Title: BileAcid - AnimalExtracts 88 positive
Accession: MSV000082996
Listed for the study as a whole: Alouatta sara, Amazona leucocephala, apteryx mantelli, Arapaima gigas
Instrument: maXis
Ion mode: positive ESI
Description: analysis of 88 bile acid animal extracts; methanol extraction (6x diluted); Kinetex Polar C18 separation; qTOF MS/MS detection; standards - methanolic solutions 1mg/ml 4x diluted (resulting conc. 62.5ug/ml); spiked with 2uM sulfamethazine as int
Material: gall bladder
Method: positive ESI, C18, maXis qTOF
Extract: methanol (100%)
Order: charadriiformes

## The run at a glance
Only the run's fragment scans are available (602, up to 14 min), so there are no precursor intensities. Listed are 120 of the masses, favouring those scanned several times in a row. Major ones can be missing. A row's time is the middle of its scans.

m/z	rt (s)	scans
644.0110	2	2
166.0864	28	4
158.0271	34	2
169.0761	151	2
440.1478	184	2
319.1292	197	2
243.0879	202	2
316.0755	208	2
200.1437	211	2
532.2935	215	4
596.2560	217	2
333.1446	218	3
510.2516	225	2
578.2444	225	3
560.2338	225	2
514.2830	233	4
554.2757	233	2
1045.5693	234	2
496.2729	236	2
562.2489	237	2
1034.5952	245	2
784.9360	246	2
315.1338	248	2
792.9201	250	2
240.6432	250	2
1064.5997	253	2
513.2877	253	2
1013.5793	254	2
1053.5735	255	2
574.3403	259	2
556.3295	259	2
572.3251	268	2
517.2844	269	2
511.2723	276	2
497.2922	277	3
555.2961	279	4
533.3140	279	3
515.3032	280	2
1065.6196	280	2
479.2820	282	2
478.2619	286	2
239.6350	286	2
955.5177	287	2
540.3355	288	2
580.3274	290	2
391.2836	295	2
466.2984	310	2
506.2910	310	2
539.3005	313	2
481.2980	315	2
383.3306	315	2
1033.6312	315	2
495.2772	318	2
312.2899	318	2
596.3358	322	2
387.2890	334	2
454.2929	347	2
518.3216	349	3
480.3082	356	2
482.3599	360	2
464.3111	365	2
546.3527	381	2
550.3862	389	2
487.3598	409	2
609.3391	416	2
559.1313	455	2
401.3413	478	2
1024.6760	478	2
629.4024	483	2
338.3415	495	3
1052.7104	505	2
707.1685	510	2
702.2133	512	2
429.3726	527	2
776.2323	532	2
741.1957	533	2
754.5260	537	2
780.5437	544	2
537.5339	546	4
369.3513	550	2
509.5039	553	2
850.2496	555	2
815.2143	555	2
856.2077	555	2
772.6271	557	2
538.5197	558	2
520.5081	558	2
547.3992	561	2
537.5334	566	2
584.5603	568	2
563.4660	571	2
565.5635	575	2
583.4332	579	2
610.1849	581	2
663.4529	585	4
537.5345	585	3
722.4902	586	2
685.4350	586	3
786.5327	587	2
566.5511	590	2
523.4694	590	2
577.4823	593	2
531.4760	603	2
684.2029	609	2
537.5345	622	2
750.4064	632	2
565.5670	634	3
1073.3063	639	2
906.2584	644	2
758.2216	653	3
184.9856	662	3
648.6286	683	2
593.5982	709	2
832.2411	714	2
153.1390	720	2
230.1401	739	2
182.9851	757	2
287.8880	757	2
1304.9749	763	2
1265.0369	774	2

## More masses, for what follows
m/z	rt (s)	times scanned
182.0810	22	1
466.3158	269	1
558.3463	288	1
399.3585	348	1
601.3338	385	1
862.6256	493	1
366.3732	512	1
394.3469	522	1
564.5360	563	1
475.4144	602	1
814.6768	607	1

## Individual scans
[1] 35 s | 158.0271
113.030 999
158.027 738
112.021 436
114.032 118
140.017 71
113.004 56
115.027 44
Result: Fragments: 140.017 C6H6NOS+, 112.021 C5H6NS+. [M+H]+ of C6H7NO2S, probably Cc1ncsc1CC(=O)O. Estimated probability 0.74.
Structure candidates for C6H7NO2S [M+H]+, most likely first:
0.74 Cc1ncsc1CC(=O)O
0.26 none of these

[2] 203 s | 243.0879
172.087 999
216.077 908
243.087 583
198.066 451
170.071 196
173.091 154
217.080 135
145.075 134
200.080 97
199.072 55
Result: Peaks explained: 216.077 C11H10N3O2+, 198.066 C11H8N3O+, 172.087 C10H10N3+. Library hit: lumichrome; C12H10N4O2; [M+H]+; Cc1cc2nc3[nH]c(=O)[nH]c(=O)c3nc2cc1C. Regioisomers cannot be ruled out by MS2.

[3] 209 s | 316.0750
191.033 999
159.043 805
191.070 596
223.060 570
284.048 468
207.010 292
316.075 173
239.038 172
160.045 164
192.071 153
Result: The precursor loses CH4O (methanol) to 284.048. [M+H]+, C15H13N3O3S, COC(=O)Nc1nc2cc([S+]([O-])c3ccccc3)ccc2[nH]1, Oxfendazole [level 2] A positional isomer or stereoisomer could give the same spectrum.

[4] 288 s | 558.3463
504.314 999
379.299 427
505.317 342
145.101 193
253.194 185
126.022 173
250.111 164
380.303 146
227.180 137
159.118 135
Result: Fragment formulas: 504.314 C29H46NO4S+, 379.299 C27H39O+, 253.194 C19H25+, 145.101 C11H13+. [M+H]+ of C29H51NO7S; a weak lead is CC(CCCC(C)C1CCC2C3C(O)CC4CC(O)CCC4(C)C3CC(O)C12C)C(=O)NCCS(=O)(=O)O or something close to it. Estimated probability 0.51.
Structure candidates for C29H51NO7S [M+H]+, most likely first:
0.27 CC(CCCC(C)C1CCC2C3C(O)CC4CC(O)CCC4(C)C3CC(O)C12C)C(=O)NCCS(=O)(=O)O
0.06 CC(CCCC(C)C1C(O)CC2C3C(O)CC4CC(O)CCC4(C)C3CCC21C)C(=O)NCCS(=O)(=O)O (in silico)
0.05 CC(CCCC(C)C1CCC2C3C(O)CC4CC(O)CC(O)C4(C)C3CCC12C)C(=O)NCCS(=O)(=O)O
0.62 none of these

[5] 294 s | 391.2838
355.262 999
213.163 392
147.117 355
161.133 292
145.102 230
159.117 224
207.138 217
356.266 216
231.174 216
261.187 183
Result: The precursor loses H4O2 (two waters) to 355.262. [M+H-H2O]+ of cholic acid (C24H40O5); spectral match. CC(CCC(=O)O)C1CCC2C3C(O)CC4CC(O)CCC4(C)C3CC(O)C12C The spectrum does not separate it from 1,3,12-Trihydroxycholan-24-oic acid (CC(CCC(=O)O)C1CCC2C3CCC4CC(O)CC(O)C4(C)C3CC(O)C12C).

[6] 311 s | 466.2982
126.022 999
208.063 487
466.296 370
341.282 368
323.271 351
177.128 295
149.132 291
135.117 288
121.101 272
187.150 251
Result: Assigned product ions: 208.063 C7H14NO4S+, 177.128 C12H17O+, 149.132 C11H17+, 126.022 C2H8NO3S+. Taurolithocholic acid, CC(CCC(=O)NCCS(=O)(=O)O)C1CCC2C3CCC4CC(O)CCC4(C)C3CCC12C or a close isomer (C26H45NO5S, [M+H-H2O]+). Estimated probability 0.97.
Structure candidates for C26H45NO5S [M+H-H2O]+, most likely first:
0.41 Taurolithocholic acid, CC(CCC(=O)NCCS(=O)(=O)O)C1CCC2C3CCC4CC(O)CCC4(C)C3CCC12C
0.59 none of these

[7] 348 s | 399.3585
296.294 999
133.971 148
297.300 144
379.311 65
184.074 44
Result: Likely pendecamaine, CCCCCCCCCCCCCCCC(=O)NCCC[N+](C)(C)CC(=O)[O-] or a close isomer (C23H46N2O3, [M+H]+). Estimated probability 0.70.

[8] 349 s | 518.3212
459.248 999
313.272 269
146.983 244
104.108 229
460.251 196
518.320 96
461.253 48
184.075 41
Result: Assigned ions: 459.248 C21H41NaO7P+, 104.108 C5H14NO+. Lipid LPC 16:0 (C24H50NO7P, [M+Na]+); chains and positions are not fixed. Estimated probability 0.96.

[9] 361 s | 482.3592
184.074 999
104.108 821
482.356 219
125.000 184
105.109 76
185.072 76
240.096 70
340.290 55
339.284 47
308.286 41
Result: Likely the lipid LPC O-16:0 (C24H52NO6P, [M+H]+). A better scan would help confirm this. Estimated probability 0.85.

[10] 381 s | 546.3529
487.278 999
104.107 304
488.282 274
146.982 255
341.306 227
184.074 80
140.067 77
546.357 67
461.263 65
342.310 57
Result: Assigned ions: 487.278 C23H45NaO7P+, 104.107 C5H14NO+. Level 3: C26H54NO7P | [M+Na]+ | LPC 18:0 or isomer. Branching and the place of the chain on the backbone are not determined.

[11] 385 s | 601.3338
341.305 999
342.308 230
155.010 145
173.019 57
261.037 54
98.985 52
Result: Peaks explained: 341.305 C21H41O3+, 261.037 C6H14O9P+, 155.010 C3H8O5P+, 98.985 H4O4P+. Likely the lipid LPI 18:0 (C27H53O12P, [M+H]+). Estimated probability 0.78.

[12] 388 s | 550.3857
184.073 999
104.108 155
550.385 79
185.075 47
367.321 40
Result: lysophosphatidylcholine; LPC 20:1; C28H56NO7P; [M+H]+. Double-bond position and branching are not determined.

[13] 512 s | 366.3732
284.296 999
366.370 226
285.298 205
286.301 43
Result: [M+H]+ of C24H47NO; a weak lead is N-cyclohexyloctadecanamide, CCCCCCCCCCCCCCCCCC(=O)NC1CCCCC1 or something close to it. Estimated probability 0.66.

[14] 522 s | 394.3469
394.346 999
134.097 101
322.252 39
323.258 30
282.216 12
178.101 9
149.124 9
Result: Peaks explained: 322.252 C23H32N+, 134.097 C9H12N+. Tentatively DODPA, CC(C)(C)CC(C)(C)c1ccc(Nc2ccc(C(C)(C)CC(C)(C)C)cc2)cc1 (C28H43N, [M+H]+). Estimated probability 0.69.
Structure candidates for C28H43N [M+H]+, most likely first:
0.69 DODPA, CC(C)(C)CC(C)(C)c1ccc(Nc2ccc(C(C)(C)CC(C)(C)C)cc2)cc1
0.12 CCCCCC(C)(C)c1ccc(Nc2ccc(C(C)(C)CCCCC)cc2)cc1
0.04 CCC(C)(C)C(C)(C)c1ccc(Nc2ccc(C(C)(C)C(C)(C)CC)cc2)cc1
0.15 none of these

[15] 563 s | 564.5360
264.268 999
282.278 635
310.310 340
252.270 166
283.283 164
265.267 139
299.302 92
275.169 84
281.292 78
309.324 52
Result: Fragments: 310.310 C20H40NO+, 264.268 C18H34N+. ceramide; Cer 18:1;O2/18:1; C36H69NO3; [M+H]+. Double-bond positions are not determined.

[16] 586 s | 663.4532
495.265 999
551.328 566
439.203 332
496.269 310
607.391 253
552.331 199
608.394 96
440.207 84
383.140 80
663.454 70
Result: Fragment formulas: 607.391 C38H56O4P+, 551.328 C34H48O4P+, 495.265 C30H40O4P+, 439.203 C26H32O4P+. Level 2: Tris(2,4-di-tert-butylphenyl)phosphate | C42H63O4P | [M+H]+ | CC(C)(C)c1cc(C(C)(C)C)ccc1OP(=O)(Oc1ccc(C(C)(C)C)cc1C(C)(C)C)Oc1ccc(C(C)(C)C)cc1C(C)(C)C Isomers are not excluded.

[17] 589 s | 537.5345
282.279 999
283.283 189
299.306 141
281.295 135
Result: Fragments: 299.306 C18H39N2O+, 282.279 C18H36NO+, 281.295 C18H37N2+. [M+H]+ of C34H68N2O2; a weak lead is N-[2-(hexadecanoylamino)ethyl]hexadecanamide, CCCCCCCCCCCCCCCC(=O)NCCNC(=O)CCCCCCCCCCCCCCC or something close to it. Estimated probability 0.50.

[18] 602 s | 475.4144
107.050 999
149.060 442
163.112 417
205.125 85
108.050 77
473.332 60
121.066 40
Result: [M+H]+ of C31H54O3; a weak lead is octadecyl 3-(3-tert-butyl-4-hydroxyphenyl)propanoate, CCCCCCCCCCCCCCCCCCOC(=O)CCc1ccc(O)c(C(C)(C)C)c1 or something close to it. Estimated probability 0.69.

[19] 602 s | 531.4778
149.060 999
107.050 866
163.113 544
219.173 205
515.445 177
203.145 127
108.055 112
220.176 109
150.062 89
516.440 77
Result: [M+H]+ of C35H62O3; a weak lead is Irganox 1076, CCCCCCCCCCCCCCCCCCOC(=O)CCc1cc(C(C)(C)C)c(O)c(C(C)(C)C)c1 or something close to it. A better scan would help confirm this. Estimated probability 0.70.
Structure candidates for C35H62O3 [M+H]+, most likely first:
0.24 Irganox 1076, CCCCCCCCCCCCCCCCCCOC(=O)CCc1cc(C(C)(C)C)c(O)c(C(C)(C)C)c1
0.07 docosyl 3-(3-tert-butyl-4-hydroxyphenyl)propanoate, CCCCCCCCCCCCCCCCCCCCCCOC(=O)CCc1ccc(O)c(C(C)(C)C)c1
0.05 octadecyl 3-(2,3-ditert-butyl-4-hydroxyphenyl)propanoate, CCCCCCCCCCCCCCCCCCOC(=O)CCc1ccc(O)c(C(C)(C)C)c1C(C)(C)C
0.04 hexacosyl 3-(4-hydroxyphenyl)propanoate, CCCCCCCCCCCCCCCCCCCCCCCCCCOC(=O)CCc1ccc(O)cc1
0.04 octadecyl 3-(2,6-ditert-butyl-4-hydroxyphenyl)propanoate, CCCCCCCCCCCCCCCCCCOC(=O)CCc1c(C(C)(C)C)cc(O)cc1C(C)(C)C
0.56 none of these

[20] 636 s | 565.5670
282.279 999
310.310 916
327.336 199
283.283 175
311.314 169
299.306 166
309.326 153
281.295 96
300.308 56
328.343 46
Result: Assigned ions: 327.336 C20H43N2O+, 310.310 C20H40NO+, 299.306 C18H39N2O+, 282.279 C18H36NO+. Likely N-[2-(hexadecanoylamino)ethyl]octadecanamide, CCCCCCCCCCCCCCCCCC(=O)NCCNC(=O)CCCCCCCCCCCCCCC or a close isomer (C36H72N2O2, [M+H]+). Estimated probability 0.73. Class: Fatty Acyls.

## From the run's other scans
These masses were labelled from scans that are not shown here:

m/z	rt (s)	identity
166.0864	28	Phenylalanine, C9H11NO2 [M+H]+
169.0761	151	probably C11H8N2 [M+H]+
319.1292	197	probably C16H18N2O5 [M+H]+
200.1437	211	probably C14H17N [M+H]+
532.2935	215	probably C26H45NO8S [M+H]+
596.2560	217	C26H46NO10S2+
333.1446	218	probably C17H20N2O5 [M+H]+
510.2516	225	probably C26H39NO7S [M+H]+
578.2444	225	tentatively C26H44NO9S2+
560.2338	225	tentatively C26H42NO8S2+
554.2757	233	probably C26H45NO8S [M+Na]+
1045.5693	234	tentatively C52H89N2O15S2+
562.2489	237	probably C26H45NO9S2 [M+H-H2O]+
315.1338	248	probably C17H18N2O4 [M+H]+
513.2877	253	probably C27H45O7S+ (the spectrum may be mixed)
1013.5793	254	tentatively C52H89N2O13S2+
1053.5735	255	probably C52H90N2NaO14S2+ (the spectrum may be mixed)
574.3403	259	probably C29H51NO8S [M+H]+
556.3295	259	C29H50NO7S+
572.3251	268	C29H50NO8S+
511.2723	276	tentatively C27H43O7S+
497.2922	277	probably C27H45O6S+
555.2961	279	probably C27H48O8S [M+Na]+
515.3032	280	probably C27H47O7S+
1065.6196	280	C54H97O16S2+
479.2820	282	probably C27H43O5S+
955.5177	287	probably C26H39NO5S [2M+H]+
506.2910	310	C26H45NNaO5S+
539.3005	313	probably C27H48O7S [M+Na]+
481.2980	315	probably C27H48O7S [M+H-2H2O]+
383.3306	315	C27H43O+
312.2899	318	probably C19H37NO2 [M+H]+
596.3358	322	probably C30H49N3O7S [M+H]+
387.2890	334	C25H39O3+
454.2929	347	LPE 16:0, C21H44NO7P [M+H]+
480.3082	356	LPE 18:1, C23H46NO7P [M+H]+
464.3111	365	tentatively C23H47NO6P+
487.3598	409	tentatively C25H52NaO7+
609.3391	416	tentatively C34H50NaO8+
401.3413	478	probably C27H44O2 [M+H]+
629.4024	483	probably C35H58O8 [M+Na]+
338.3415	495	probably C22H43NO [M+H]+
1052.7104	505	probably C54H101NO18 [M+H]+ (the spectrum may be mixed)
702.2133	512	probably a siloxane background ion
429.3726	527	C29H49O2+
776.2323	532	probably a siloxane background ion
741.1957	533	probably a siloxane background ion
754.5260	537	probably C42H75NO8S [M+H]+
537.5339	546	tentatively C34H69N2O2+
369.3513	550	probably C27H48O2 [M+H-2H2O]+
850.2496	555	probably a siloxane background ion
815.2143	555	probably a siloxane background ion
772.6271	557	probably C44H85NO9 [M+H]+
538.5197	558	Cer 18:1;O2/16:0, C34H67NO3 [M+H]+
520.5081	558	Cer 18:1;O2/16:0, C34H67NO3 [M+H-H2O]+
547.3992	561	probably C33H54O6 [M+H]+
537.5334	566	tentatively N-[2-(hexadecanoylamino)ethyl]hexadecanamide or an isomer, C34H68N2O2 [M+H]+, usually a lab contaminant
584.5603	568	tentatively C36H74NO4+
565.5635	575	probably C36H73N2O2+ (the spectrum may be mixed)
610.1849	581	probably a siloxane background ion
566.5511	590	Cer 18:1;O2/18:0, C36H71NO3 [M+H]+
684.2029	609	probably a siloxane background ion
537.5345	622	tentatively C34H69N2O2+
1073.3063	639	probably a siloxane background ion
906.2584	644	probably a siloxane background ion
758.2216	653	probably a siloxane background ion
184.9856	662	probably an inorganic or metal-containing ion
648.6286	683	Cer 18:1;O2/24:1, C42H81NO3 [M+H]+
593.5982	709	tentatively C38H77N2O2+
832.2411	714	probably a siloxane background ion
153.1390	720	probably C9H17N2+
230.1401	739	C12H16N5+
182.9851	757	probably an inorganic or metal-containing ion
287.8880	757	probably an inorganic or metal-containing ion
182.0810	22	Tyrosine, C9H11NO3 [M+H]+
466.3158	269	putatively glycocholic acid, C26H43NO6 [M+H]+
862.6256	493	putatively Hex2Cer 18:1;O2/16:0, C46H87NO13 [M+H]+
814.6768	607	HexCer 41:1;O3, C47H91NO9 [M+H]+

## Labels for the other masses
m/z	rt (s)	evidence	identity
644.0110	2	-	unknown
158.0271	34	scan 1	likely Cc1ncsc1CC(=O)O, C6H7NO2S [M+H]+
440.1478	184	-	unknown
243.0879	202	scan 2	putatively lumichrome, C12H10N4O2 [M+H]+
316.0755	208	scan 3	putatively Oxfendazole, C15H13N3O3S [M+H]+
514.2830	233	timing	probably [M+H-H2O]+ of the molecule that gives 554.2757 (C26H45NO8S)
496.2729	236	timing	probably [M+H-2H2O]+ of the molecule that gives 554.2757 (C26H45NO8S)
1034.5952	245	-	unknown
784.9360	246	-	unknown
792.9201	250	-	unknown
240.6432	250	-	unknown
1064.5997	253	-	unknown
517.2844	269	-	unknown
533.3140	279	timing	probably [M+H]+ of the molecule that gives 555.2961 (C27H48O8S)
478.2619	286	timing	probably [M+H]+ of the molecule that gives 955.5177 (C26H39NO5S)
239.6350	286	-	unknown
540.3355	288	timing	probably [M+H-H2O]+ of the molecule that gives 558.3463 (C29H51NO7S)
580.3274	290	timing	probably [M+Na]+ of the molecule that gives 558.3463 (C29H51NO7S)
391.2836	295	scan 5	putatively cholic acid or an isomer, C24H40O5 [M+H-H2O]+
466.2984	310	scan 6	Taurolithocholic acid or an isomer, C26H45NO5S [M+H-H2O]+
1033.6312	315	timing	probably [2M+H]+ of the molecule that gives 539.3005 (C27H48O7S)
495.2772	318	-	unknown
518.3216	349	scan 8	LPC 16:0, C24H50NO7P [M+Na]+
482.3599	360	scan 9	likely LPC O-16:0, C24H52NO6P [M+H]+
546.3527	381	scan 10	tentatively LPC 18:0 or an isomer, C26H54NO7P [M+Na]+
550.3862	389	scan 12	LPC 20:1, C28H56NO7P [M+H]+
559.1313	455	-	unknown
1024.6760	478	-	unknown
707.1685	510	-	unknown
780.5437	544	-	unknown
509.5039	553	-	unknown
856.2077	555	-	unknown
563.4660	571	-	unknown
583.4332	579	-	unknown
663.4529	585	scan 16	putatively Tris(2,4-di-tert-butylphenyl)phosphate, C42H63O4P [M+H]+, usually a lab contaminant
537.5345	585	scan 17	tentatively N-[2-(hexadecanoylamino)ethyl]hexadecanamide or an isomer, C34H68N2O2 [M+H]+, usually a lab contaminant
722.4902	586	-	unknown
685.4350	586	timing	probably [M+Na]+ of the molecule that gives 663.4529 (putatively Tris(2,4-di-tert-butylphenyl)phosphate), usually a lab contaminant
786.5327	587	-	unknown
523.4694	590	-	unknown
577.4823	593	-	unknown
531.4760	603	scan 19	tentatively Irganox 1076 or an isomer, C35H62O3 [M+H]+, usually a lab contaminant
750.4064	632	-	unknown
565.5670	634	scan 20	likely N-[2-(hexadecanoylamino)ethyl]octadecanamide or an isomer, C36H72N2O2 [M+H]+, usually a lab contaminant
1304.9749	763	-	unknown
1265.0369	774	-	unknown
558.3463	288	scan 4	tentatively CC(CCCC(C)C1CCC2C3C(O)CC4CC(O)CCC4(C)C3CC(O)C12C)C(=O)NCCS(=O)(=O)O or an isomer, C29H51NO7S [M+H]+
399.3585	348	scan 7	likely pendecamaine or an isomer, C23H46N2O3 [M+H]+, usually a lab contaminant
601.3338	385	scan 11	likely LPI 18:0, C27H53O12P [M+H]+
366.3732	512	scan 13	tentatively N-cyclohexyloctadecanamide or an isomer, C24H47NO [M+H]+, usually a lab contaminant
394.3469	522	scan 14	tentatively DODPA, C28H43N [M+H]+, usually a lab contaminant
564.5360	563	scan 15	Cer 18:1;O2/18:1, C36H69NO3 [M+H]+
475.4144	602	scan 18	tentatively octadecyl 3-(3-tert-butyl-4-hydroxyphenyl)propanoate or an isomer, C31H54O3 [M+H]+, usually a lab contaminant

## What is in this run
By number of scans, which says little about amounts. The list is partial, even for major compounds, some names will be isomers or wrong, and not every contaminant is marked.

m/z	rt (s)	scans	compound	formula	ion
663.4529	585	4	putatively Tris(2,4-di-tert-butylphenyl)phosphate, usually a lab contaminant	C42H63O4P	[M+H]+
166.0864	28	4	Phenylalanine	C9H11NO2	[M+H]+
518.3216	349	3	LPC 16:0	C24H50NO7P	[M+Na]+
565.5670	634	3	likely N-[2-(hexadecanoylamino)ethyl]octadecanamide or an isomer, usually a lab contaminant	C36H72N2O2	[M+H]+
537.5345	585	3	tentatively N-[2-(hexadecanoylamino)ethyl]hexadecanamide or an isomer, usually a lab contaminant	C34H68N2O2	[M+H]+
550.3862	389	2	LPC 20:1	C28H56NO7P	[M+H]+
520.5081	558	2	Cer 18:1;O2/16:0	C34H67NO3	[M+H-H2O]+
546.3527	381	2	tentatively LPC 18:0 or an isomer	C26H54NO7P	[M+Na]+
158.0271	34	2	likely Cc1ncsc1CC(=O)O	C6H7NO2S	[M+H]+
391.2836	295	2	putatively cholic acid or an isomer	C24H40O5	[M+H-H2O]+
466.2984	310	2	Taurolithocholic acid or an isomer	C26H45NO5S	[M+H-H2O]+
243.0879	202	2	putatively lumichrome	C12H10N4O2	[M+H]+
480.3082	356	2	LPE 18:1	C23H46NO7P	[M+H]+
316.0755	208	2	putatively Oxfendazole	C15H13N3O3S	[M+H]+
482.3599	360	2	likely LPC O-16:0	C24H52NO6P	[M+H]+
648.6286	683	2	Cer 18:1;O2/24:1	C42H81NO3	[M+H]+
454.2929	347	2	LPE 16:0	C21H44NO7P	[M+H]+
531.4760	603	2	tentatively Irganox 1076 or an isomer, usually a lab contaminant	C35H62O3	[M+H]+
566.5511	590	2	Cer 18:1;O2/18:0	C36H71NO3	[M+H]+
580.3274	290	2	tentatively CC(CCCC(C)C1CCC2C3C(O)CC4CC(O)CCC4(C)C3CC(O)C12C)C(=O)NCCS(=O)(=O)O or an isomer	C29H51NO7S	probably [M+Na]+
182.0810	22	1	Tyrosine	C9H11NO3	[M+H]+
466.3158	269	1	putatively glycocholic acid	C26H43NO6	[M+H]+
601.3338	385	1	likely LPI 18:0	C27H53O12P	[M+H]+
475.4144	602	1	tentatively octadecyl 3-(3-tert-butyl-4-hydroxyphenyl)propanoate or an isomer, usually a lab contaminant	C31H54O3	[M+H]+
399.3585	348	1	likely pendecamaine or an isomer, usually a lab contaminant	C23H46N2O3	[M+H]+
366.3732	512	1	tentatively N-cyclohexyloctadecanamide or an isomer, usually a lab contaminant	C24H47NO	[M+H]+
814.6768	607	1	HexCer 41:1;O3	C47H91NO9	[M+H]+
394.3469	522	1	tentatively DODPA, usually a lab contaminant	C28H43N	[M+H]+
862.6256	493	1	putatively Hex2Cer 18:1;O2/16:0	C46H87NO13	[M+H]+
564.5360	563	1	Cer 18:1;O2/18:1	C36H69NO3	[M+H]+